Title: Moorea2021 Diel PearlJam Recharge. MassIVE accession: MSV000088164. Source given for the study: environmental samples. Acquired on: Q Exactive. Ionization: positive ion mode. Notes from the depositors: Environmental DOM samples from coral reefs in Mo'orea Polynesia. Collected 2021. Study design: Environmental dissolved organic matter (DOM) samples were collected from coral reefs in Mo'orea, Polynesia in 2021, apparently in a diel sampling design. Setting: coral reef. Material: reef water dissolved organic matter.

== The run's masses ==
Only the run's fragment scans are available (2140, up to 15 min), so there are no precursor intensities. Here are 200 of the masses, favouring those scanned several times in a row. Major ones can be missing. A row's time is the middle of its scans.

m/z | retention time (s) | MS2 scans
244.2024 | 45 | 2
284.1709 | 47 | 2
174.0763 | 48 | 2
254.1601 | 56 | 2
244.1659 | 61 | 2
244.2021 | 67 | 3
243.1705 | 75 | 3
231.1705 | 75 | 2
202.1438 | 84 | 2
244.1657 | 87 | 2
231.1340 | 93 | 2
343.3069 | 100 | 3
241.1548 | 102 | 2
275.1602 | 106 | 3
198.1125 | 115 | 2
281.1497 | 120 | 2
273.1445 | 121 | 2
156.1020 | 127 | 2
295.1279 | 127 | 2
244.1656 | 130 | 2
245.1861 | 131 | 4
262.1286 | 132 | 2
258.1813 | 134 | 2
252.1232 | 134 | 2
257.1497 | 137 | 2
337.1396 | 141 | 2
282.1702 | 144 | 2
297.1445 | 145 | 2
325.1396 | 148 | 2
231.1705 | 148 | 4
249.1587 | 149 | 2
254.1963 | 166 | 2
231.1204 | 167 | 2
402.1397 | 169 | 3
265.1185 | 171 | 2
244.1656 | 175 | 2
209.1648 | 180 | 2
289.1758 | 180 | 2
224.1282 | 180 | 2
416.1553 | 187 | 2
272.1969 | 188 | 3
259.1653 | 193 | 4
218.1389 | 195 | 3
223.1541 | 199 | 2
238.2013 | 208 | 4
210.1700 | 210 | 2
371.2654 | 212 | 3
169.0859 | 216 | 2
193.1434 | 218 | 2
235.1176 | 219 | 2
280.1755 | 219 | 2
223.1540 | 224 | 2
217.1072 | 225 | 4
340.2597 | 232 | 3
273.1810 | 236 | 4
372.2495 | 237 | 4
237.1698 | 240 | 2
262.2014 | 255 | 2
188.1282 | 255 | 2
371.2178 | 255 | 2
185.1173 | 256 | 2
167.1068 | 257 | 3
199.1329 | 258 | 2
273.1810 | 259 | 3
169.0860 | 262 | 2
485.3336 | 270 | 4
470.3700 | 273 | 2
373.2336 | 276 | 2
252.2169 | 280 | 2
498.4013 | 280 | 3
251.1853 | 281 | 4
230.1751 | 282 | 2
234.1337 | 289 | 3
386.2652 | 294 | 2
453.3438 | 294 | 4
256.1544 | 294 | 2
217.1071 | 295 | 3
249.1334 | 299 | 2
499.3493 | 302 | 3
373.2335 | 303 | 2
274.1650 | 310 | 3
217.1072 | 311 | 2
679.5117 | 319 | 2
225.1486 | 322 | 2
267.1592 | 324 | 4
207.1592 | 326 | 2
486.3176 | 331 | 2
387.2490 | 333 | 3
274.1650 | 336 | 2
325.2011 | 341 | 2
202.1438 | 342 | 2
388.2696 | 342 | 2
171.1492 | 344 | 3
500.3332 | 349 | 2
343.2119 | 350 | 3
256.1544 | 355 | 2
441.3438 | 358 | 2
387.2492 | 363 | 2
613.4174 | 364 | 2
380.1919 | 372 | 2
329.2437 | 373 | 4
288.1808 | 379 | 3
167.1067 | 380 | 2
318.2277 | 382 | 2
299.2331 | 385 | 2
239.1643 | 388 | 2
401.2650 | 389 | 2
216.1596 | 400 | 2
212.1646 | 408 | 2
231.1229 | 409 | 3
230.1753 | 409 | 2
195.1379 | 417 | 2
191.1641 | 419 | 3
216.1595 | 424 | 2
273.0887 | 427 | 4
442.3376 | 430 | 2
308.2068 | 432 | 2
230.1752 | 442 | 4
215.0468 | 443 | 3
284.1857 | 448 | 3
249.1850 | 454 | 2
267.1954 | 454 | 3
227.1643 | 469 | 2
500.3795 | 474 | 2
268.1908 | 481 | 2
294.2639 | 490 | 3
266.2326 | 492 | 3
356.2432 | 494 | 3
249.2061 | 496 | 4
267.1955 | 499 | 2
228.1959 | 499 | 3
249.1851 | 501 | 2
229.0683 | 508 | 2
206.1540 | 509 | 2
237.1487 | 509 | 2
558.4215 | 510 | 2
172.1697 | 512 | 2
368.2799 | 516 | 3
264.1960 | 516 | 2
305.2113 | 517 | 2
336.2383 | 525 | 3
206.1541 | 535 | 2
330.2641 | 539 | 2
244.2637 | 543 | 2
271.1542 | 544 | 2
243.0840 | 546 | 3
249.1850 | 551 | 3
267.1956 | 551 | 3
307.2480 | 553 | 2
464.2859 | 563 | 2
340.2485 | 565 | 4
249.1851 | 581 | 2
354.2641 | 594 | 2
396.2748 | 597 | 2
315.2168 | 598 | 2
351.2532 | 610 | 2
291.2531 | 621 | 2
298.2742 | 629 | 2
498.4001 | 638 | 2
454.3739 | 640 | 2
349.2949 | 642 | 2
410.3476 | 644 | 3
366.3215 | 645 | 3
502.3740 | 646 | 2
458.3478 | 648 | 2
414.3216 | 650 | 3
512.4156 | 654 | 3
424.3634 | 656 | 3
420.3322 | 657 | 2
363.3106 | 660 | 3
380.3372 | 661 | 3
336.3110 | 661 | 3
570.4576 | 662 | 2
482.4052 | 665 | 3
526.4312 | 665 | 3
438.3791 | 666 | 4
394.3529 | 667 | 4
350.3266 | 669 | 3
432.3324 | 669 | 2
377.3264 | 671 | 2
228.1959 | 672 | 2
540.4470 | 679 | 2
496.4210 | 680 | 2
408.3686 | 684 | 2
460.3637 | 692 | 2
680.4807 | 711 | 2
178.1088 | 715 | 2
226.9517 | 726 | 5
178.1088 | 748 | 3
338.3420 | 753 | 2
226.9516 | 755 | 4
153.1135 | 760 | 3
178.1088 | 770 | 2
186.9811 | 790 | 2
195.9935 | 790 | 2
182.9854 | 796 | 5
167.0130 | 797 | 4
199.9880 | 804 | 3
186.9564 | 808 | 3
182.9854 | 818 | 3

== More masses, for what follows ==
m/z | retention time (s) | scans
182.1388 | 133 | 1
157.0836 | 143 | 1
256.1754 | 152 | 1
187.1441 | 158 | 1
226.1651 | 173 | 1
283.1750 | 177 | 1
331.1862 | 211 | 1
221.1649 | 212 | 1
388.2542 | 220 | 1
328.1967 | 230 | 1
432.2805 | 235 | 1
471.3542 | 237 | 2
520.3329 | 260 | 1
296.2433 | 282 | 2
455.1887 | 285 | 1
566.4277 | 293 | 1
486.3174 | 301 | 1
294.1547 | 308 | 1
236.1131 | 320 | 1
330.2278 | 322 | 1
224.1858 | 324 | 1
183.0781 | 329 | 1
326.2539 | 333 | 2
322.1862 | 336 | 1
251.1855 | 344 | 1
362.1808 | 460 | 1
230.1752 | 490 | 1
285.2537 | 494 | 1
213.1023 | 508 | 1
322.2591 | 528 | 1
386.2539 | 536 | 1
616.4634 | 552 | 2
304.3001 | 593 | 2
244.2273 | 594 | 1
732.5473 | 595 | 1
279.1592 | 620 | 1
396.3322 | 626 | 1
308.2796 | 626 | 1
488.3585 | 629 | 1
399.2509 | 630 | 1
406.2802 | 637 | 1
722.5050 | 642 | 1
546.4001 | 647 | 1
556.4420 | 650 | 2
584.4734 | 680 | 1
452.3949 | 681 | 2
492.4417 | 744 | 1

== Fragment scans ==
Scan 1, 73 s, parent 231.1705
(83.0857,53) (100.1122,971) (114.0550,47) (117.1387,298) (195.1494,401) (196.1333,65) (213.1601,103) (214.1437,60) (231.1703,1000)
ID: Likely 5-(6-aminohexylamino)-5-oxopentanoic acid, NCCCCCCNC(=O)CCCC(=O)O (C11H22N2O3, [M+H]+). Class: Fatty Acyls.
Peak assignments: 83.0857 = C6H11+ | 100.1122 = C6H14N+ (*CCCCCCN) | 114.0550 = C5H8NO2+ | 117.1387 = C6H17N2+ (*NCCCCCCN) | 195.1494 = C11H19N2O+ (loss of 2 H2O) | 196.1333 = C11H18NO2+ (loss of H2O + NH3) | 213.1601 = C11H21N2O2+ (loss of H2O) | 214.1437 = C11H20NO3+ (loss of NH3) | 231.1703 = precursor
Possible structures for C11H22N2O3 [M+H]+ (probability): 5-(6-aminohexylamino)-5-oxopentanoic acid, NCCCCCCNC(=O)CCCC(=O)O (0.72) | not listed (0.28)

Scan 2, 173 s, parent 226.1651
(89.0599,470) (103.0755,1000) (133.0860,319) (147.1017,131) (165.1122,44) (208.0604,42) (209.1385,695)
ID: Likely COCCOCCOCCOCCO (C9H20O5, [M+NH4]+). Class: Organooxygen compounds.
Peak assignments: 89.0599 = C4H9O2+ | 103.0755 = C5H11O2+ (*CCOCCOC) | 133.0860 = C6H13O3+ | 147.1017 = C7H15O3+ (*CCOCCOCCOC) | 165.1122 = C7H17O4+ (loss of C2H7NO) | 209.1385 = C9H21O5+ (loss of NH3)
Possible structures for C9H20O5 [M+NH4]+ (probability): COCCOCCOCCOCCO (0.81) | not listed (0.19)

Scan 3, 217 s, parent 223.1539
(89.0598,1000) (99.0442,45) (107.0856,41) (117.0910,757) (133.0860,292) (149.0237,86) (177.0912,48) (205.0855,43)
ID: [M+H]+ of C10H22O5; best candidate, uncertain: 3,6,9,12-Tetraoxatetradecan-1-ol, CCOCCOCCOCCOCCO.
Peak assignments: 89.0598 = C4H9O2+ | 99.0442 = C5H7O2+ | 107.0856 = C8H11+ | 117.0910 = C6H13O2+ | 133.0860 = C6H13O3+ (loss of C4H10O2)
Possible structures for C10H22O5 [M+H]+ (probability): 3,6,9,12-Tetraoxatetradecan-1-ol, CCOCCOCCOCCOCCO (0.57) | not listed (0.43)

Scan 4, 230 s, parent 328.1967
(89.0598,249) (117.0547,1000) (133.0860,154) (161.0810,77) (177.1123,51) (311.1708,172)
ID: Likely COC(=O)COCCOCCOCCOCCOCCO (C13H26O8, [M+NH4]+).
Peak assignments: 89.0598 = C4H9O2+ (*CCOCCO) | 117.0547 = C5H9O3+ | 133.0860 = C6H13O3+ (*CCOCCOCCO) | 161.0810 = C7H13O4+ | 177.1123 = C8H17O4+ (*CCOCCOCCOCCO) | 311.1708 = C13H27O8+ (loss of NH3)
Possible structures for C13H26O8 [M+NH4]+ (probability): COC(=O)COCCOCCOCCOCCOCCO (0.73) | not listed (0.27)

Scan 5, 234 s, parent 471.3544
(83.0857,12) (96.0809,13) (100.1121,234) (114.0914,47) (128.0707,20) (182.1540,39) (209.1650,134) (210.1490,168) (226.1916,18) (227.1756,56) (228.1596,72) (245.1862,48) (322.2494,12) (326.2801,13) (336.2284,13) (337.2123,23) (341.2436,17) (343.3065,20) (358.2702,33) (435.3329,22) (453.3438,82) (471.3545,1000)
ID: [M+H]+ of C24H46N4O5; a weak lead is NCCCCCCNC(=O)CCCCC(=O)NCCCCCCNC(=O)CCCCC(=O)O or something close to it.
Peak assignments: 83.0857 = C6H11+ | 96.0809 = C6H10N+ | 100.1121 = C6H14N+ | 114.0914 = C6H12NO+ | 128.0707 = C6H10NO2+ | 182.1540 = C11H20NO+ | 209.1650 = C12H21N2O+ | 210.1490 = C12H20NO2+ | 226.1916 = C12H24N3O+ | 227.1756 = C12H23N2O2+ | 228.1596 = C12H22NO3+ | 245.1862 = C12H25N2O3+ | 322.2494 = C18H32N3O2+ | 326.2801 = C18H36N3O2+ | 341.2436 = C18H33N2O4+ | 343.3065 = C18H39N4O2+ | 358.2702 = C18H36N3O4+ | 435.3329 = C24H43N4O3+ (loss of 2 H2O) | 453.3438 = C24H45N4O4+ (loss of H2O) | 471.3545 = precursor
Possible structures for C24H46N4O5 [M+H]+ (probability): NCCCCCCNC(=O)CCCCC(=O)NCCCCCCNC(=O)CCCCC(=O)O (0.40) | not listed (0.60)

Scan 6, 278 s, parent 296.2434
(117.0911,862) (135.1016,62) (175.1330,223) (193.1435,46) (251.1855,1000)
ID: [M+NH4]+ of C14H30O5; best candidate, uncertain: CCOCC(C)OCC(C)OCC(C)OCC(C)O. Class: Organooxygen compounds.
Peak assignments: 117.0911 = C6H13O2+ | 135.1016 = C6H15O3+ | 193.1435 = C9H21O4+ | 251.1855 = C12H27O5+ (loss of C2H7N)
Possible structures for C14H30O5 [M+NH4]+ (probability): CCOCC(C)OCC(C)OCC(C)OCC(C)O (0.62) | 2-[2-[2-(2-ethoxypropoxy)propoxy]propoxy]propan-1-ol, CCOC(C)COC(C)COC(C)COC(C)CO (0.06) | not listed (0.32)

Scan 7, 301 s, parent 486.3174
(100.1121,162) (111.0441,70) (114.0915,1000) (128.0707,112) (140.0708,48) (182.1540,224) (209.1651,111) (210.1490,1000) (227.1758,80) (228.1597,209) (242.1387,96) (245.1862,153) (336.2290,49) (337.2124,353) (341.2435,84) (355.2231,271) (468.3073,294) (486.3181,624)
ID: [M+H]+ of C24H43N3O7; a weak lead is O=C(O)CCCCCNC(=O)CCCCCNC(=O)CCCCCNC(=O)CCCCC(=O)O or something close to it. Class: Carboxylic acids and derivatives.
Peak assignments: 100.1121 = C6H14N+ | 111.0441 = C6H7O2+ | 114.0915 = C6H12NO+ | 128.0707 = C6H10NO2+ | 140.0708 = C7H10NO2+ | 182.1540 = C11H20NO+ | 209.1651 = C12H21N2O+ | 210.1490 = C12H20NO2+ | 227.1758 = C12H23N2O2+ | 228.1597 = C12H22NO3+ | 242.1387 = C12H20NO4+ | 245.1862 = C12H25N2O3+ | 336.2290 = C18H30N3O3+ | 337.2124 = C18H29N2O4+ | 341.2435 = C18H33N2O4+ | 355.2231 = C18H31N2O5+ | 468.3073 = C24H42N3O6+ (loss of H2O) | 486.3181 = precursor
Possible structures for C24H43N3O7 [M+H]+ (probability): O=C(O)CCCCCNC(=O)CCCCCNC(=O)CCCCCNC(=O)CCCCC(=O)O (0.18) | not listed (0.82)

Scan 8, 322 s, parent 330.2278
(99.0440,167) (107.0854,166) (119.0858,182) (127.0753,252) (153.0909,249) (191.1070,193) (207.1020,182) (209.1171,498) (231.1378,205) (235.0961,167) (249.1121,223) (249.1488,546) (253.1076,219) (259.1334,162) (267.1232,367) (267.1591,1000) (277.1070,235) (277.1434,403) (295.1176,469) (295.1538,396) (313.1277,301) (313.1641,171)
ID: [M+NH4]+ of C17H28O5; a weak lead is Arteether, CCOC1OC2OC3(C)CCC4C(C)CCC(C1C)C24OO3 or something close to it.
Peak assignments: 99.0440 = C5H7O2+ | 107.0854 = C8H11+ | 119.0858 = C9H11+ | 127.0753 = C7H11O2+ | 153.0909 = C9H13O2+ | 231.1378 = C15H19O2+ | 249.1488 = C15H21O3+ | 267.1591 = C15H23O4+
Possible structures for C17H28O5 [M+NH4]+ (probability): Arteether, CCOC1OC2OC3(C)CCC4C(C)CCC(C1C)C24OO3 (0.20) | not listed (0.80)

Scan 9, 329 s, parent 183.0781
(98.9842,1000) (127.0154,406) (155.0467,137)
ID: Likely Triethyl phosphate, CCOP(=O)(OCC)OCC or a close isomer (C6H15O4P, [M+H]+).
Peak assignments: 98.9842 = H4O4P+ (loss of C6H12) | 127.0154 = C2H8O4P+ (loss of C4H8) | 155.0467 = C4H12O4P+ (loss of C2H4)
Possible structures for C6H15O4P [M+H]+ (probability): Triethyl phosphate, CCOP(=O)(OCC)OCC (0.49) | not listed (0.51)

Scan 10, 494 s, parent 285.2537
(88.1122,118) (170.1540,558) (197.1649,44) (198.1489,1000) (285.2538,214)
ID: [M+H]+ of C16H32N2O2; best candidate, uncertain: N,N'-dipentylhexanediamide, CCCCCNC(=O)CCCCC(=O)NCCCCC. Class: Fatty Acyls.
Peak assignments: 88.1122 = C5H14N+ | 170.1540 = C10H20NO+ | 197.1649 = C11H21N2O+ (loss of C5H12O) | 198.1489 = C11H20NO2+ (loss of C5H13N) | 285.2538 = precursor
Possible structures for C16H32N2O2 [M+H]+ (probability): N,N'-dipentylhexanediamide, CCCCCNC(=O)CCCCC(=O)NCCCCC (0.59) | N,N'-bis(3-methylbutyl)hexanediamide, CC(C)CCNC(=O)CCCCC(=O)NCCC(C)C (0.06) | not listed (0.35)

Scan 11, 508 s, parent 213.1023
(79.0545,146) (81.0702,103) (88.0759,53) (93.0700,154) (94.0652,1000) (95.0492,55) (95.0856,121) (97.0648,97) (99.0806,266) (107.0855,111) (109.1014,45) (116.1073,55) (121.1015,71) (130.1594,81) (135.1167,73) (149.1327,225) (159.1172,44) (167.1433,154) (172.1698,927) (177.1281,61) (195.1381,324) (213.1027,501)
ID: C13H12N2O, seen as [M+H]+; assigned to 1,3-Diphenylurea, O=C(Nc1ccccc1)Nc1ccccc1.

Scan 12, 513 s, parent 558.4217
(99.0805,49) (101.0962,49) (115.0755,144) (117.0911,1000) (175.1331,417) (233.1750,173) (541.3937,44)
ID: [M+NH4]+ of C27H56O10; best candidate, uncertain: PPG (9), CC(O)COC(C)COC(C)COC(C)COC(C)COC(C)COC(C)COC(C)COC(C)CO.
Peak assignments: 99.0805 = C6H11O+ | 101.0962 = C6H13O+ | 115.0755 = C6H11O2+ | 117.0911 = C6H13O2+ | 175.1331 = C9H19O3+ | 233.1750 = C12H25O4+ | 541.3937 = C27H57O10+ (loss of NH3)
Possible structures for C27H56O10 [M+NH4]+ (probability): PPG (9), CC(O)COC(C)COC(C)COC(C)COC(C)COC(C)COC(C)COC(C)COC(C)CO (0.67) | not listed (0.33)

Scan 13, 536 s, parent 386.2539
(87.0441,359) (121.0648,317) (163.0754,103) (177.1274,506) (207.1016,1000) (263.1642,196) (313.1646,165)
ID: Likely Cc1cc(CCC(=O)OCCOCCOCCO)cc(C(C)(C)C)c1O (C20H32O6, [M+NH4]+).
Peak assignments: 87.0441 = C4H7O2+ | 121.0648 = C8H9O+ | 163.0754 = C10H11O2+ | 177.1274 = C12H17O+ (*Cc1cc(C)c(O)c(C(C)(C)C)c1) | 207.1016 = C12H15O3+ | 313.1646 = C16H25O6+ (*c1cc(CCC(=O)OCCOCCOCCO)cc(C)c1O)
Possible structures for C20H32O6 [M+NH4]+ (probability): Cc1cc(CCC(=O)OCCOCCOCCO)cc(C(C)(C)C)c1O (0.80) | not listed (0.20)

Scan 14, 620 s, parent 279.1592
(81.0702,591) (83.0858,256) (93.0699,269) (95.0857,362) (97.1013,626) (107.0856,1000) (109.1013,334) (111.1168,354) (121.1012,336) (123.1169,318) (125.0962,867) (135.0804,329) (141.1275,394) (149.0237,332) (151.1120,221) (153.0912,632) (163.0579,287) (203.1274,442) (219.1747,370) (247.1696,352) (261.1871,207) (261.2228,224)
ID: [M+H]+ of C16H22O4; a weak lead is 1-O-methyl 9-O-phenyl nonanedioate, COC(=O)CCCCCCCC(=O)Oc1ccccc1 or something close to it.
Peak assignments: 81.0702 = C6H9+ | 83.0858 = C6H11+ | 93.0699 = C7H9+ | 95.0857 = C7H11+ | 97.1013 = C7H13+ | 107.0856 = C8H11+ | 109.1013 = C8H13+ | 111.1168 = C8H15+ | 121.1012 = C9H13+ | 123.1169 = C9H15+ | 125.0962 = C8H13O+ | 135.0804 = C9H11O+ | 141.1275 = C9H17O+ | 149.0237 = C8H5O3+ | 151.1120 = C10H15O+ | 153.0912 = C9H13O2+ | 203.1274 = C10H19O4+ (loss of C6H4)
Possible structures for C16H22O4 [M+H]+ (probability): 1-O-methyl 9-O-phenyl nonanedioate, COC(=O)CCCCCCCC(=O)Oc1ccccc1 (0.30) | not listed (0.70)

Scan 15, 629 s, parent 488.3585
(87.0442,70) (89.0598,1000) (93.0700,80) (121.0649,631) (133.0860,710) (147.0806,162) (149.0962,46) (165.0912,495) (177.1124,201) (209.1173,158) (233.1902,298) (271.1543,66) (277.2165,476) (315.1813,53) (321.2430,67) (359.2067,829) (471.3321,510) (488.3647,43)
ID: Likely CC(C)(C)CC(C)(C)c1ccc(OCCOCCOCCOCCOCCOCCO)cc1 (C26H46O7, [M+NH4]+).
Peak assignments: 87.0442 = C4H7O2+ | 93.0700 = C7H9+ | 121.0649 = C8H9O+ | 147.0806 = C10H11O+ | 149.0962 = C10H13O+ | 165.0912 = C10H13O2+ | 209.1173 = C12H17O3+ | 233.1902 = C16H25O+ (*CCOc1ccc(C(C)(C)CC(C)(C)C)cc1) | 271.1543 = C14H23O5+ | 315.1813 = C16H27O6+ | 359.2067 = C18H31O7+ (*c1ccc(OCCOCCOCCOCCOCCOCCO)cc1) | 471.3321 = C26H47O7+ (loss of NH3)
Possible structures for C26H46O7 [M+NH4]+ (probability): CC(C)(C)CC(C)(C)c1ccc(OCCOCCOCCOCCOCCOCCO)cc1 (0.78) | not listed (0.22)

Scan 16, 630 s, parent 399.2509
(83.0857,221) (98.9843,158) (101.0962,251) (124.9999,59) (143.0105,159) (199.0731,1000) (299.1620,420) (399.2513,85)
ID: Tri(butoxyethyl)phosphate, C18H39O7P, [M+H]+, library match (level 2). SMILES CCCCOCCOP(=O)(OCCOCCCC)OCCOCCCC.
Peak assignments: 83.0857 = C6H11+ | 98.9843 = H4O4P+ | 101.0962 = C6H13O+ (*CCOCCCC) | 124.9999 = C2H6O4P+ | 143.0105 = C2H8O5P+ | 199.0731 = C6H16O5P+ | 299.1620 = C12H28O6P+ (*OP(=O)(OCCOCCCC)OCCOCCCC) | 399.2513 = precursor

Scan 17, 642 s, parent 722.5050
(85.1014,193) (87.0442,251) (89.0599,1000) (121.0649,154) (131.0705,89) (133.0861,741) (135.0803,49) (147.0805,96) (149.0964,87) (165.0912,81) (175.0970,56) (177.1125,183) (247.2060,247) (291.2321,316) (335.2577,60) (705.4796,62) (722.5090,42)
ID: [M+NH4]+ of C37H68O12; a weak lead is CCCCCCCCCc1ccc(OCCOCCOCCOCCOCCOCCOCCOCCOCCOCCOCCO)cc1 or something close to it.
Peak assignments: 85.1014 = C6H13+ | 87.0442 = C4H7O2+ | 89.0599 = C4H9O2+ | 121.0649 = C8H9O+ | 131.0705 = C6H11O3+ | 133.0861 = C6H13O3+ | 135.0803 = C9H11O+ | 147.0805 = C10H11O+ | 149.0964 = C10H13O+ | 165.0912 = C10H13O2+ | 175.0970 = C8H15O4+ | 177.1125 = C8H17O4+ | 247.2060 = C17H27O+ | 291.2321 = C19H31O2+ | 335.2577 = C21H35O3+ | 705.4796 = C37H69O12+ (loss of NH3) | 722.5090 = precursor
Possible structures for C37H68O12 [M+NH4]+ (probability): CCCCCCCCCc1ccc(OCCOCCOCCOCCOCCOCCOCCOCCOCCOCCOCCO)cc1 (0.37) | CCCCCCC(C)(C)c1ccc(OCCOCCOCCOCCOCCOCCOCCOCCOCCOCCOCCO)cc1 (0.11) | CCC(C)CCC(CC)c1ccc(OCCOCCOCCOCCOCCOCCOCCOCCOCCOCCOCCO)cc1 (0.06) | not listed (0.46)

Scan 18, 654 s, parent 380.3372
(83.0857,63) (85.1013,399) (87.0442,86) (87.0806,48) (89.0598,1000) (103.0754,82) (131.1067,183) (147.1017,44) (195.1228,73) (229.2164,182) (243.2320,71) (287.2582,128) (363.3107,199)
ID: [M+NH4]+ of C20H42O5: 3,6,9,12-Tetraoxatetracosan-1-ol, CCCCCCCCCCCCOCCOCCOCCOCCO, or an isomer much like it.
Peak assignments: 83.0857 = C6H11+ | 85.1013 = C6H13+ | 87.0442 = C4H7O2+ | 87.0806 = C5H11O+ | 103.0754 = C5H11O2+ | 131.1067 = C7H15O2+ | 147.1017 = C7H15O3+ | 195.1228 = C8H19O5+ | 287.2582 = C17H35O3+ | 363.3107 = C20H43O5+ (loss of NH3)
Possible structures for C20H42O5 [M+NH4]+ (probability): 3,6,9,12-Tetraoxatetracosan-1-ol, CCCCCCCCCCCCOCCOCCOCCOCCO (0.33) | CCCCCCCCCCOCCOCCOCC(C)OCC(C)O (in silico) (0.07) | not listed (0.60)

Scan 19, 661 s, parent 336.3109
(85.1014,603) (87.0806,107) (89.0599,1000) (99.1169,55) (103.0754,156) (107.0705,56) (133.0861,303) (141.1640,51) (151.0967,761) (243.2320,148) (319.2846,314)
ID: Likely Triethylene Glycol Monododecyl Ether, CCCCCCCCCCCCOCCOCCOCCO or a close isomer (C18H38O4, [M+NH4]+).
Peak assignments: 85.1014 = C6H13+ | 87.0806 = C5H11O+ | 99.1169 = C7H15+ | 103.0754 = C5H11O2+ | 107.0705 = C4H11O3+ | 141.1640 = C10H21+ | 151.0967 = C6H15O4+ | 243.2320 = C15H31O2+ | 319.2846 = C18H39O4+ (loss of NH3)

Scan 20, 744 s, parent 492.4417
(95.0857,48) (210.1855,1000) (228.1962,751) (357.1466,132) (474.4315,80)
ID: Lipid Cer 31:3;O2 (C31H57NO3, [M+H]+); chains and positions are not fixed.
Peak assignments: 95.0857 = C7H11+ | 210.1855 = C13H24NO+ | 228.1962 = C13H26NO2+ | 474.4315 = C31H56NO2+ (loss of H2O)

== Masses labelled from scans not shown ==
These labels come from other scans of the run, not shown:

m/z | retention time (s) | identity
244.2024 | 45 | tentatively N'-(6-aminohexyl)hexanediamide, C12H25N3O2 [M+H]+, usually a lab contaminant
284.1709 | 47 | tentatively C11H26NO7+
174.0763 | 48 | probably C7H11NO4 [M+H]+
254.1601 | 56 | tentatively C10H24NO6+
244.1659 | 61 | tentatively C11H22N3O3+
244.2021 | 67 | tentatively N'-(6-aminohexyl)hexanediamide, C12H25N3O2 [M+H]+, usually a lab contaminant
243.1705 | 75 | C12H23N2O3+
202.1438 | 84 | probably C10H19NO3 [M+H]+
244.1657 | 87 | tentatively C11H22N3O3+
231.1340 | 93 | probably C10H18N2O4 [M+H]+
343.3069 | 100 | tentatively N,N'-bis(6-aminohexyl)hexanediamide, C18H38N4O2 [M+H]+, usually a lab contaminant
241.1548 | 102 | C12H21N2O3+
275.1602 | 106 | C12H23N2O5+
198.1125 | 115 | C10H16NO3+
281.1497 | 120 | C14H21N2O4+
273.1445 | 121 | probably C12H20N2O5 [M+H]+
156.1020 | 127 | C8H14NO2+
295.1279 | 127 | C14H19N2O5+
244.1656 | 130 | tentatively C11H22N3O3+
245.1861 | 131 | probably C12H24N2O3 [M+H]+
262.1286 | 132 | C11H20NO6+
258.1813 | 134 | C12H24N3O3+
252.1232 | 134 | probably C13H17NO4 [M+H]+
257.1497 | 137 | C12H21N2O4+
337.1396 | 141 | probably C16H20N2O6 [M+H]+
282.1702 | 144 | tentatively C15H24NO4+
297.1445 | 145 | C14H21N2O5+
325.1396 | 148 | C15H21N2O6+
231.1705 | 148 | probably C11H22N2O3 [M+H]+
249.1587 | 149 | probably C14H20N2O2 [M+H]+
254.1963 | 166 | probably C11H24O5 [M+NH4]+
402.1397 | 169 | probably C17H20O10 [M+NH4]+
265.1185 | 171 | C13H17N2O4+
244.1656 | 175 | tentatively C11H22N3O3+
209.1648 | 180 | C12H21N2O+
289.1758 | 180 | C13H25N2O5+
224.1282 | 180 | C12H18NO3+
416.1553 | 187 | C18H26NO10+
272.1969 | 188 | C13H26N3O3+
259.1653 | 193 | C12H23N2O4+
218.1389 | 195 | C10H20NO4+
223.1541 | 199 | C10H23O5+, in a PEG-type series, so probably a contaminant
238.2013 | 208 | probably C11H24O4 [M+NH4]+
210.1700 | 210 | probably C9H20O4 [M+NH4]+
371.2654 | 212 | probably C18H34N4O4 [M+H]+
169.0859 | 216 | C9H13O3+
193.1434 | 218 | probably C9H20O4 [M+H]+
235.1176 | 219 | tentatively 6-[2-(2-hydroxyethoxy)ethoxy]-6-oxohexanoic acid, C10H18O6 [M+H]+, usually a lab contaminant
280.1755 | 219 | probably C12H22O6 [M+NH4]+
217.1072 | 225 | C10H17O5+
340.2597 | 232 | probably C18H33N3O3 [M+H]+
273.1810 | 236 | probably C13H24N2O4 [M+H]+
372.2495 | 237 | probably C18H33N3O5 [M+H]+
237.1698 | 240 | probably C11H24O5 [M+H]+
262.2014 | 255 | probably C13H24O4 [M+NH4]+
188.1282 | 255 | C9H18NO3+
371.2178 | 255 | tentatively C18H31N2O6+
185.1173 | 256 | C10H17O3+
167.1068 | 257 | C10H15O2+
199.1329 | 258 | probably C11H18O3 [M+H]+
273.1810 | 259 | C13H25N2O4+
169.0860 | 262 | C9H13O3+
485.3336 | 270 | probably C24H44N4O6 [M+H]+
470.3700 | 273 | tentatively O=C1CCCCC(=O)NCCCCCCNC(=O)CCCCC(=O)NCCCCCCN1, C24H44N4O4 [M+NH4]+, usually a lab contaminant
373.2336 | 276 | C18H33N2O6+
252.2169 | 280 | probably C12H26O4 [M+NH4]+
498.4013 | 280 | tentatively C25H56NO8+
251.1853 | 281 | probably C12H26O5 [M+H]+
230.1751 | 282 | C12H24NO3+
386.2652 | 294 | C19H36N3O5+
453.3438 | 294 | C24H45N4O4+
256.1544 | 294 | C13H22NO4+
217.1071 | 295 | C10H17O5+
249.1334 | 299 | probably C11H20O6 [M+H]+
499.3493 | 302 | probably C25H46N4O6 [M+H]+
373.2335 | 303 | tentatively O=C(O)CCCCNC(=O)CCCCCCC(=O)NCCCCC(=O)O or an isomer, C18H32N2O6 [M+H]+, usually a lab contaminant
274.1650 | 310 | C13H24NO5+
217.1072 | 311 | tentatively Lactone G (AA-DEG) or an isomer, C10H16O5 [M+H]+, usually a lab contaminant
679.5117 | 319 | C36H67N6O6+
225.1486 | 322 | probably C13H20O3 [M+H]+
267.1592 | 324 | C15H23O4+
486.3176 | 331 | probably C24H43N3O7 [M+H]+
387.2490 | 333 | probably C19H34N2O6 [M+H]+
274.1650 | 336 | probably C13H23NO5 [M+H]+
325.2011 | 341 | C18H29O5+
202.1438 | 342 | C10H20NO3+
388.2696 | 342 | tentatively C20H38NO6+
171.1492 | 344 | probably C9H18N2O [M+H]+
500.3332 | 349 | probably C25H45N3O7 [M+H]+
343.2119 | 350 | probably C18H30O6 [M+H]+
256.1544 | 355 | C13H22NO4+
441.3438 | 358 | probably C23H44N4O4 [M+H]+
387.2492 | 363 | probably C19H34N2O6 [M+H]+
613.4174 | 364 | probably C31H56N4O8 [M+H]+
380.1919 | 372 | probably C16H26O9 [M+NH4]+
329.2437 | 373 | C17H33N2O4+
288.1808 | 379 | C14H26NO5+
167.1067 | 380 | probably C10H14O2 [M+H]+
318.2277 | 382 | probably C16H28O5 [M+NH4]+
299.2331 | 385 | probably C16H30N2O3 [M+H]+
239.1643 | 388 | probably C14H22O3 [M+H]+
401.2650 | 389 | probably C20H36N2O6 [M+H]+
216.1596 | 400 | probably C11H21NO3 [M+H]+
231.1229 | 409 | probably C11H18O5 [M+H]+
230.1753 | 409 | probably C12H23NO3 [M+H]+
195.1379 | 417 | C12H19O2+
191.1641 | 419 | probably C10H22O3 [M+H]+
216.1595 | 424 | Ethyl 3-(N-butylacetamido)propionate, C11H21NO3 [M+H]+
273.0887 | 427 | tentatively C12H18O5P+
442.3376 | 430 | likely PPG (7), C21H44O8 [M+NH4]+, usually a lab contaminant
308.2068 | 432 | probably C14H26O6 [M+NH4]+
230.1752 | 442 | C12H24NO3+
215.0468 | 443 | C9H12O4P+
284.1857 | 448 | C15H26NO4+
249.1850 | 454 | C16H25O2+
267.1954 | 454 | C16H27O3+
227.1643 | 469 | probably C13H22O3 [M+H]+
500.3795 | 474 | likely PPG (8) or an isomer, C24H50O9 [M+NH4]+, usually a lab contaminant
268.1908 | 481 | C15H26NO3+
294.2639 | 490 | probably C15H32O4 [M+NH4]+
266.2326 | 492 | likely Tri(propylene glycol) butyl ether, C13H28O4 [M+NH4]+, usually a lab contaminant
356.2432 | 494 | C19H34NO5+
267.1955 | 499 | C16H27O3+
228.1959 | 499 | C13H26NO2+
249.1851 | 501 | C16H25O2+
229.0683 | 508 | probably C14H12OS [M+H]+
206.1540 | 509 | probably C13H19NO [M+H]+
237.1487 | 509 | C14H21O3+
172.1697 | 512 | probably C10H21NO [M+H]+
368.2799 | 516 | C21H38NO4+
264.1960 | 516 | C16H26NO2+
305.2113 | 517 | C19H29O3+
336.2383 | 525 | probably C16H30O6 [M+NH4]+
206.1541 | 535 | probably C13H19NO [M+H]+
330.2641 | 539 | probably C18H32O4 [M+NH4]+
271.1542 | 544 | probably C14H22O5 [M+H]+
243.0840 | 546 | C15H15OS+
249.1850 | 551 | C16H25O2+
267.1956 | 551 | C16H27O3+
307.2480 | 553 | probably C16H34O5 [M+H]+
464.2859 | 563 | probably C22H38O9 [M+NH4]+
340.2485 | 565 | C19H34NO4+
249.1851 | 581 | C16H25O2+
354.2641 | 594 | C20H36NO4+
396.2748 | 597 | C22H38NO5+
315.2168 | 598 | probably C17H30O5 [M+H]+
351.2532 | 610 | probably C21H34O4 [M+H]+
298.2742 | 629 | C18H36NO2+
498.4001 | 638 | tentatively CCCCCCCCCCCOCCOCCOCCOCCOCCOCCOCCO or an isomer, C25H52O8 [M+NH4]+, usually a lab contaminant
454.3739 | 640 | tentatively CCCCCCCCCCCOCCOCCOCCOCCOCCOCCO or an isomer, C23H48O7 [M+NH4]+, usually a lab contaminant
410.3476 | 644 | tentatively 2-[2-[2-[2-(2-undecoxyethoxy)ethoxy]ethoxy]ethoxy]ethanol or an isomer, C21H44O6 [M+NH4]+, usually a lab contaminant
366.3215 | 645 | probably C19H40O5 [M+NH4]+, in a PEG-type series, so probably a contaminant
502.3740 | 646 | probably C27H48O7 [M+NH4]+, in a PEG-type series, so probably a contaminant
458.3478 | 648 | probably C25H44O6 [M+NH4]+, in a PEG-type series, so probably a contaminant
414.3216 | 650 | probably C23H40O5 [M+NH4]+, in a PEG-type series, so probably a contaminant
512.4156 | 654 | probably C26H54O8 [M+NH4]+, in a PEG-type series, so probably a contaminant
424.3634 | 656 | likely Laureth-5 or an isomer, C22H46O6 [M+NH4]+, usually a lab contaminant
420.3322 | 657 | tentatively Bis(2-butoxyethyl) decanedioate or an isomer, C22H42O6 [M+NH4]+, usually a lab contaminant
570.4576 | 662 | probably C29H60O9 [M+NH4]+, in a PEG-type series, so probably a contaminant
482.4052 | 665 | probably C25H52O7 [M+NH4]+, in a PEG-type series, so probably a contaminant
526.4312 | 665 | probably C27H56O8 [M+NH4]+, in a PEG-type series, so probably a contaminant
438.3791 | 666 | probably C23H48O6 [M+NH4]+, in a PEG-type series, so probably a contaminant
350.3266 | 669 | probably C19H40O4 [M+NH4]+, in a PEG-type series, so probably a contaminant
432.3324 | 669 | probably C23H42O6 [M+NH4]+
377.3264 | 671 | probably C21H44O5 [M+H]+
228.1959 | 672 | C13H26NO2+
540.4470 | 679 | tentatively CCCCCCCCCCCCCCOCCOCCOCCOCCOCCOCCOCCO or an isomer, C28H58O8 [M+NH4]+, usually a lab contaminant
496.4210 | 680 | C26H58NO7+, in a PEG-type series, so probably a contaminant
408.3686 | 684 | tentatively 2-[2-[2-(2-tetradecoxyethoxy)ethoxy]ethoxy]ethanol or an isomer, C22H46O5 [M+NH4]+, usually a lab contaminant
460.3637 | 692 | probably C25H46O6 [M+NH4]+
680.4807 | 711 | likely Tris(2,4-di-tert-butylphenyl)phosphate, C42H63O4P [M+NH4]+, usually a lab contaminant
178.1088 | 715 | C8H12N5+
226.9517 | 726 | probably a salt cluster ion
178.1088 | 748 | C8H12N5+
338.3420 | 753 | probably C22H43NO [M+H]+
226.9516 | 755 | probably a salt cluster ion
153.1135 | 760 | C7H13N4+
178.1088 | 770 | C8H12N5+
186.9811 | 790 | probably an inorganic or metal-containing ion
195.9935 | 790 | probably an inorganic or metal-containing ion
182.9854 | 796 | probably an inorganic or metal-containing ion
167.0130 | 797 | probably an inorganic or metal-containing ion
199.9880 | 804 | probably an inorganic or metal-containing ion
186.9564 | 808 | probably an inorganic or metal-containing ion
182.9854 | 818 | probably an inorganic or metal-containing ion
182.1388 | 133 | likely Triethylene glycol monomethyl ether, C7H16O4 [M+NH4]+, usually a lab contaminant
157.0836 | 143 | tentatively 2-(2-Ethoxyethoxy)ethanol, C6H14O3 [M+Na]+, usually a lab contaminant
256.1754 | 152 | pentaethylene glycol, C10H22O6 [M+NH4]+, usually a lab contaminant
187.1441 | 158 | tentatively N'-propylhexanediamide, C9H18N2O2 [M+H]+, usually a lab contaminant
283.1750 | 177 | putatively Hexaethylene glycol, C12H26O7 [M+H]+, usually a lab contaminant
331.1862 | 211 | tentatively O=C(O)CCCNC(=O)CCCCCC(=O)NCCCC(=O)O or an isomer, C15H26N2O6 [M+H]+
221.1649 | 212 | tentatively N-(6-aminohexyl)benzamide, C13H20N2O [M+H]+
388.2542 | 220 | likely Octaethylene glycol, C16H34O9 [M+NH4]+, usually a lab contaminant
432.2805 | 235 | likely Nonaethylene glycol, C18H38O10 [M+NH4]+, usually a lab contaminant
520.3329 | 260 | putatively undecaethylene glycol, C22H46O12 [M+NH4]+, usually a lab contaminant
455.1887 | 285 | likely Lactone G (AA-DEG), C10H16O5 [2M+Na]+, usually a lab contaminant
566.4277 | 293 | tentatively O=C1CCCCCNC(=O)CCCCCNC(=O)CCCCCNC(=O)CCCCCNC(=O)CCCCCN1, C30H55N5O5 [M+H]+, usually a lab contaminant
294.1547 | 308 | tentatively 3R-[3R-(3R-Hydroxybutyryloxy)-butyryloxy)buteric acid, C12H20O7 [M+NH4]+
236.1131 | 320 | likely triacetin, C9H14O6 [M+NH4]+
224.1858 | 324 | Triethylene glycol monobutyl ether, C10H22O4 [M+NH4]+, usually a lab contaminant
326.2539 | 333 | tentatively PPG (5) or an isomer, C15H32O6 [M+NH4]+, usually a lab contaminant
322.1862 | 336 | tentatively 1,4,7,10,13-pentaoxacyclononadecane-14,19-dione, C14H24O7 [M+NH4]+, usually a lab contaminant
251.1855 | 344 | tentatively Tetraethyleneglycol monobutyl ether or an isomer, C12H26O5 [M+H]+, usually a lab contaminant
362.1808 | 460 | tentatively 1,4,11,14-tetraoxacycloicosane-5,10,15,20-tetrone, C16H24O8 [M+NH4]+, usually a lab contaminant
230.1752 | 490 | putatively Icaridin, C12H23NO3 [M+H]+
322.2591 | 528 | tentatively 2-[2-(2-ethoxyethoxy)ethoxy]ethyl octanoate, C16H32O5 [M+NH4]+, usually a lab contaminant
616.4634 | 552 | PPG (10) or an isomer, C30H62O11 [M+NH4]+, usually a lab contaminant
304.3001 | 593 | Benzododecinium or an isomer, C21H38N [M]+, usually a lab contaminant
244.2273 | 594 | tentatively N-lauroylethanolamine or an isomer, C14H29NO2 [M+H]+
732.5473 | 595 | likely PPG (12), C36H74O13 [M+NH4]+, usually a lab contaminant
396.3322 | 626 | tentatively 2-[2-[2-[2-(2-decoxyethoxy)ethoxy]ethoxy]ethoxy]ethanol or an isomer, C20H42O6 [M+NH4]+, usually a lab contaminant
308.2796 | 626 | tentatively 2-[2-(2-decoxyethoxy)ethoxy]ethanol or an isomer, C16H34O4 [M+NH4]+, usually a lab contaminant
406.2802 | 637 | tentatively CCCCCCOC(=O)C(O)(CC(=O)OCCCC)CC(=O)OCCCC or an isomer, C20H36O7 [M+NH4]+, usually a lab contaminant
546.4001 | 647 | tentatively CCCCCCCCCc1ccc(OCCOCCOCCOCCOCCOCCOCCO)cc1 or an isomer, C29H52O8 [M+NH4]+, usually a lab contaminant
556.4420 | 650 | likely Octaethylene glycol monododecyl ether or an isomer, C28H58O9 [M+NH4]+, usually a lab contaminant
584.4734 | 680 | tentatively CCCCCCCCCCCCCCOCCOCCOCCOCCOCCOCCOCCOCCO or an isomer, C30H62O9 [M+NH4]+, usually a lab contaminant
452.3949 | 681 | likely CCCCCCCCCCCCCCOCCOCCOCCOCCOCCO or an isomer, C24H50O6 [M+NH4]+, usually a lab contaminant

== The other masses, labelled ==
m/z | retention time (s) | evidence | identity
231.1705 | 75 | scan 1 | likely 5-(6-aminohexylamino)-5-oxopentanoic acid, C11H22N2O3 [M+H]+
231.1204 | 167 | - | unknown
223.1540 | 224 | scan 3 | tentatively 3,6,9,12-Tetraoxatetradecan-1-ol, C10H22O5 [M+H]+, usually a lab contaminant
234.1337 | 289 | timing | probably [M+NH4]+ of the molecule that gives 455.1887 (likely Lactone G (AA-DEG)), usually a lab contaminant
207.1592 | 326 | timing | probably [M+H]+ of the molecule that gives 224.1858 (Triethylene glycol monobutyl ether), usually a lab contaminant
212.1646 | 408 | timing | probably [M+H-H2O]+ of the molecule that gives 230.1753 (C12H23NO3)
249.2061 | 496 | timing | probably [M+H]+ of the molecule that gives 266.2326 (likely Tri(propylene glycol) butyl ether), usually a lab contaminant
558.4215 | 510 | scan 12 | tentatively PPG (9), C27H56O10 [M+NH4]+, usually a lab contaminant
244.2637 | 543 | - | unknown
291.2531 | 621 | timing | probably [M+H]+ of the molecule that gives 308.2796 (tentatively 2-[2-(2-decoxyethoxy)ethoxy]ethanol or an isomer), usually a lab contaminant
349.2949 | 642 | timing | probably [M+H]+ of the molecule that gives 366.3215 (C19H40O5), in a PEG-type series, so probably a contaminant
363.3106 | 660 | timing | probably [M+H]+ of the molecule that gives 380.3372 (3,6,9,12-Tetraoxatetracosan-1-ol or an isomer), usually a lab contaminant
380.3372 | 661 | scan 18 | 3,6,9,12-Tetraoxatetracosan-1-ol or an isomer, C20H42O5 [M+NH4]+, usually a lab contaminant
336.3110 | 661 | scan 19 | likely Triethylene Glycol Monododecyl Ether or an isomer, C18H38O4 [M+NH4]+, usually a lab contaminant
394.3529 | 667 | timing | probably [M+NH4]+ of the molecule that gives 377.3264 (C21H44O5)
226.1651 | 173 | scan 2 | likely COCCOCCOCCOCCO, C9H20O5 [M+NH4]+, usually a lab contaminant
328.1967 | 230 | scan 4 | likely COC(=O)COCCOCCOCCOCCOCCO, C13H26O8 [M+NH4]+, usually a lab contaminant
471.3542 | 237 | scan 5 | tentatively NCCCCCCNC(=O)CCCCC(=O)NCCCCCCNC(=O)CCCCC(=O)O or an isomer, C24H46N4O5 [M+H]+, usually a lab contaminant
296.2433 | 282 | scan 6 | tentatively CCOCC(C)OCC(C)OCC(C)OCC(C)O, C14H30O5 [M+NH4]+, usually a lab contaminant
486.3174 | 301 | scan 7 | tentatively O=C(O)CCCCCNC(=O)CCCCCNC(=O)CCCCCNC(=O)CCCCC(=O)O or an isomer, C24H43N3O7 [M+H]+, usually a lab contaminant
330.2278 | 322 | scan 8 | tentatively Arteether or an isomer, C17H28O5 [M+NH4]+
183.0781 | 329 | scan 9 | likely Triethyl phosphate or an isomer, C6H15O4P [M+H]+, usually a lab contaminant
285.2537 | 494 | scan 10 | tentatively N,N'-dipentylhexanediamide, C16H32N2O2 [M+H]+, usually a lab contaminant
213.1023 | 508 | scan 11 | likely 1,3-Diphenylurea, C13H12N2O [M+H]+, usually a lab contaminant
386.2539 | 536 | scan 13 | likely Cc1cc(CCC(=O)OCCOCCOCCO)cc(C(C)(C)C)c1O, C20H32O6 [M+NH4]+, usually a lab contaminant
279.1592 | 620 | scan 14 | tentatively 1-O-methyl 9-O-phenyl nonanedioate or an isomer, C16H22O4 [M+H]+
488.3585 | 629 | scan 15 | likely CC(C)(C)CC(C)(C)c1ccc(OCCOCCOCCOCCOCCOCCO)cc1, C26H46O7 [M+NH4]+, usually a lab contaminant
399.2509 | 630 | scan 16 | putatively Tri(butoxyethyl)phosphate, C18H39O7P [M+H]+, usually a lab contaminant
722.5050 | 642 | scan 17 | tentatively CCCCCCCCCc1ccc(OCCOCCOCCOCCOCCOCCOCCOCCOCCOCCOCCO)cc1 or an isomer, C37H68O12 [M+NH4]+, usually a lab contaminant
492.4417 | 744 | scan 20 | Cer 31:3;O2, C31H57NO3 [M+H]+

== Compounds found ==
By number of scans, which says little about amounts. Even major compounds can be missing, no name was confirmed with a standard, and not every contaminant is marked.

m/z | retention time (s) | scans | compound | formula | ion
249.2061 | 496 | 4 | likely Tri(propylene glycol) butyl ether, usually a lab contaminant | C13H28O4 | probably [M+H]+
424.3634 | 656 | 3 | likely Laureth-5 or an isomer, usually a lab contaminant | C22H46O6 | [M+NH4]+
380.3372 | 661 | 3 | 3,6,9,12-Tetraoxatetracosan-1-ol or an isomer, usually a lab contaminant | C20H42O5 | [M+NH4]+
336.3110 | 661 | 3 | likely Triethylene Glycol Monododecyl Ether or an isomer, usually a lab contaminant | C18H38O4 | [M+NH4]+
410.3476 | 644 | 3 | tentatively 2-[2-[2-[2-(2-undecoxyethoxy)ethoxy]ethoxy]ethoxy]ethanol or an isomer, usually a lab contaminant | C21H44O6 | [M+NH4]+
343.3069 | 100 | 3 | tentatively N,N'-bis(6-aminohexyl)hexanediamide, usually a lab contaminant | C18H38N4O2 | [M+H]+
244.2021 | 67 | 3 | tentatively N'-(6-aminohexyl)hexanediamide, usually a lab contaminant | C12H25N3O2 | [M+H]+
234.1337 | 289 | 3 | likely Lactone G (AA-DEG), usually a lab contaminant | C10H16O5 | probably [M+NH4]+
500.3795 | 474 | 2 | likely PPG (8) or an isomer, usually a lab contaminant | C24H50O9 | [M+NH4]+
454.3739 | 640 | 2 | tentatively CCCCCCCCCCCOCCOCCOCCOCCOCCOCCO or an isomer, usually a lab contaminant | C23H48O7 | [M+NH4]+
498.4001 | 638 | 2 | tentatively CCCCCCCCCCCOCCOCCOCCOCCOCCOCCOCCO or an isomer, usually a lab contaminant | C25H52O8 | [M+NH4]+
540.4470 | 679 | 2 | tentatively CCCCCCCCCCCCCCOCCOCCOCCOCCOCCOCCOCCO or an isomer, usually a lab contaminant | C28H58O8 | [M+NH4]+
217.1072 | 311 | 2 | tentatively Lactone G (AA-DEG) or an isomer, usually a lab contaminant | C10H16O5 | [M+H]+
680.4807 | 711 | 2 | likely Tris(2,4-di-tert-butylphenyl)phosphate, usually a lab contaminant | C42H63O4P | [M+NH4]+
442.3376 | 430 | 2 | likely PPG (7), usually a lab contaminant | C21H44O8 | [M+NH4]+
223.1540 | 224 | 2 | tentatively 3,6,9,12-Tetraoxatetradecan-1-ol, usually a lab contaminant | C10H22O5 | [M+H]+
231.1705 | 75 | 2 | likely 5-(6-aminohexylamino)-5-oxopentanoic acid | C11H22N2O3 | [M+H]+
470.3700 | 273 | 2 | tentatively O=C1CCCCC(=O)NCCCCCCNC(=O)CCCCC(=O)NCCCCCCN1, usually a lab contaminant | C24H44N4O4 | [M+NH4]+
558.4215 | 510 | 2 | tentatively PPG (9), usually a lab contaminant | C27H56O10 | [M+NH4]+
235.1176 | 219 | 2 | tentatively 6-[2-(2-hydroxyethoxy)ethoxy]-6-oxohexanoic acid, usually a lab contaminant | C10H18O6 | [M+H]+
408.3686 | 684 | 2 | tentatively 2-[2-[2-(2-tetradecoxyethoxy)ethoxy]ethoxy]ethanol or an isomer, usually a lab contaminant | C22H46O5 | [M+NH4]+
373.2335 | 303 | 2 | tentatively O=C(O)CCCCNC(=O)CCCCCCC(=O)NCCCCC(=O)O or an isomer, usually a lab contaminant | C18H32N2O6 | [M+H]+
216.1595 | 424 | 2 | Ethyl 3-(N-butylacetamido)propionate | C11H21NO3 | [M+H]+
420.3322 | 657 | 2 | tentatively Bis(2-butoxyethyl) decanedioate or an isomer, usually a lab contaminant | C22H42O6 | [M+NH4]+
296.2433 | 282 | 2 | tentatively CCOCC(C)OCC(C)OCC(C)OCC(C)O, usually a lab contaminant | C14H30O5 | [M+NH4]+
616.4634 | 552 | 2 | PPG (10) or an isomer, usually a lab contaminant | C30H62O11 | [M+NH4]+
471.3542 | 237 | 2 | tentatively NCCCCCCNC(=O)CCCCC(=O)NCCCCCCNC(=O)CCCCC(=O)O or an isomer, usually a lab contaminant | C24H46N4O5 | [M+H]+
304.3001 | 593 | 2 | Benzododecinium or an isomer, usually a lab contaminant | C21H38N | [M]+
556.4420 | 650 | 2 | likely Octaethylene glycol monododecyl ether or an isomer, usually a lab contaminant | C28H58O9 | [M+NH4]+
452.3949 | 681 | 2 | likely CCCCCCCCCCCCCCOCCOCCOCCOCCOCCO or an isomer, usually a lab contaminant | C24H50O6 | [M+NH4]+
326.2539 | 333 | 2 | tentatively PPG (5) or an isomer, usually a lab contaminant | C15H32O6 | [M+NH4]+
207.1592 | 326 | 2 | Triethylene glycol monobutyl ether, usually a lab contaminant | C10H22O4 | probably [M+H]+
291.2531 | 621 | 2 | tentatively 2-[2-(2-decoxyethoxy)ethoxy]ethanol or an isomer, usually a lab contaminant | C16H34O4 | probably [M+H]+
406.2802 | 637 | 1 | tentatively CCCCCCOC(=O)C(O)(CC(=O)OCCCC)CC(=O)OCCCC or an isomer, usually a lab contaminant | C20H36O7 | [M+NH4]+
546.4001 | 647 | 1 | tentatively CCCCCCCCCc1ccc(OCCOCCOCCOCCOCCOCCOCCO)cc1 or an isomer, usually a lab contaminant | C29H52O8 | [M+NH4]+
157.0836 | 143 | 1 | tentatively 2-(2-Ethoxyethoxy)ethanol, usually a lab contaminant | C6H14O3 | [M+Na]+
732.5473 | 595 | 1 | likely PPG (12), usually a lab contaminant | C36H74O13 | [M+NH4]+
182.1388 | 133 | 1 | likely Triethylene glycol monomethyl ether, usually a lab contaminant | C7H16O4 | [M+NH4]+
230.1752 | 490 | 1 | putatively Icaridin | C12H23NO3 | [M+H]+
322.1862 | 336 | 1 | tentatively 1,4,7,10,13-pentaoxacyclononadecane-14,19-dione, usually a lab contaminant | C14H24O7 | [M+NH4]+
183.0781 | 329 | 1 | likely Triethyl phosphate or an isomer, usually a lab contaminant | C6H15O4P | [M+H]+
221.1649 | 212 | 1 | tentatively N-(6-aminohexyl)benzamide | C13H20N2O | [M+H]+
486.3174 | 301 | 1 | tentatively O=C(O)CCCCCNC(=O)CCCCCNC(=O)CCCCCNC(=O)CCCCC(=O)O or an isomer, usually a lab contaminant | C24H43N3O7 | [M+H]+
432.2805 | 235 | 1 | likely Nonaethylene glycol, usually a lab contaminant | C18H38O10 | [M+NH4]+
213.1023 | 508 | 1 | likely 1,3-Diphenylurea, usually a lab contaminant | C13H12N2O | [M+H]+
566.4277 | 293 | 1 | tentatively O=C1CCCCCNC(=O)CCCCCNC(=O)CCCCCNC(=O)CCCCCNC(=O)CCCCCN1, usually a lab contaminant | C30H55N5O5 | [M+H]+
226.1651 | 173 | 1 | likely COCCOCCOCCOCCO, usually a lab contaminant | C9H20O5 | [M+NH4]+
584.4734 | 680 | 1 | tentatively CCCCCCCCCCCCCCOCCOCCOCCOCCOCCOCCOCCOCCO or an isomer, usually a lab contaminant | C30H62O9 | [M+NH4]+
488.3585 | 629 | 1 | likely CC(C)(C)CC(C)(C)c1ccc(OCCOCCOCCOCCOCCOCCO)cc1, usually a lab contaminant | C26H46O7 | [M+NH4]+
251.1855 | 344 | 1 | tentatively Tetraethyleneglycol monobutyl ether or an isomer, usually a lab contaminant | C12H26O5 | [M+H]+
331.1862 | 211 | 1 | tentatively O=C(O)CCCNC(=O)CCCCCC(=O)NCCCC(=O)O or an isomer | C15H26N2O6 | [M+H]+
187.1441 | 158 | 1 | tentatively N'-propylhexanediamide, usually a lab contaminant | C9H18N2O2 | [M+H]+
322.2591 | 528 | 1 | tentatively 2-[2-(2-ethoxyethoxy)ethoxy]ethyl octanoate, usually a lab contaminant | C16H32O5 | [M+NH4]+
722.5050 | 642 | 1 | tentatively CCCCCCCCCc1ccc(OCCOCCOCCOCCOCCOCCOCCOCCOCCOCCOCCO)cc1 or an isomer, usually a lab contaminant | C37H68O12 | [M+NH4]+
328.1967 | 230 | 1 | likely COC(=O)COCCOCCOCCOCCOCCO, usually a lab contaminant | C13H26O8 | [M+NH4]+
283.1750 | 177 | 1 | putatively Hexaethylene glycol, usually a lab contaminant | C12H26O7 | [M+H]+
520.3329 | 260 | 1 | putatively undecaethylene glycol, usually a lab contaminant | C22H46O12 | [M+NH4]+
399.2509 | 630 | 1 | putatively Tri(butoxyethyl)phosphate, usually a lab contaminant | C18H39O7P | [M+H]+
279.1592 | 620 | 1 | tentatively 1-O-methyl 9-O-phenyl nonanedioate or an isomer | C16H22O4 | [M+H]+
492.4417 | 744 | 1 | Cer 31:3;O2 | C31H57NO3 | [M+H]+
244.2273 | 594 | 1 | tentatively N-lauroylethanolamine or an isomer | C14H29NO2 | [M+H]+
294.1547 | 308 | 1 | tentatively 3R-[3R-(3R-Hydroxybutyryloxy)-butyryloxy)buteric acid | C12H20O7 | [M+NH4]+
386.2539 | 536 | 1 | likely Cc1cc(CCC(=O)OCCOCCOCCO)cc(C(C)(C)C)c1O, usually a lab contaminant | C20H32O6 | [M+NH4]+
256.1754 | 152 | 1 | pentaethylene glycol, usually a lab contaminant | C10H22O6 | [M+NH4]+
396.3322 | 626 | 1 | tentatively 2-[2-[2-[2-(2-decoxyethoxy)ethoxy]ethoxy]ethoxy]ethanol or an isomer, usually a lab contaminant | C20H42O6 | [M+NH4]+
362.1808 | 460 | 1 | tentatively 1,4,11,14-tetraoxacycloicosane-5,10,15,20-tetrone, usually a lab contaminant | C16H24O8 | [M+NH4]+
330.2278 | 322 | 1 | tentatively Arteether or an isomer | C17H28O5 | [M+NH4]+
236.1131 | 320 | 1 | likely triacetin | C9H14O6 | [M+NH4]+
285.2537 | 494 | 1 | tentatively N,N'-dipentylhexanediamide, usually a lab contaminant | C16H32N2O2 | [M+H]+
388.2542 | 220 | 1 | likely Octaethylene glycol, usually a lab contaminant | C16H34O9 | [M+NH4]+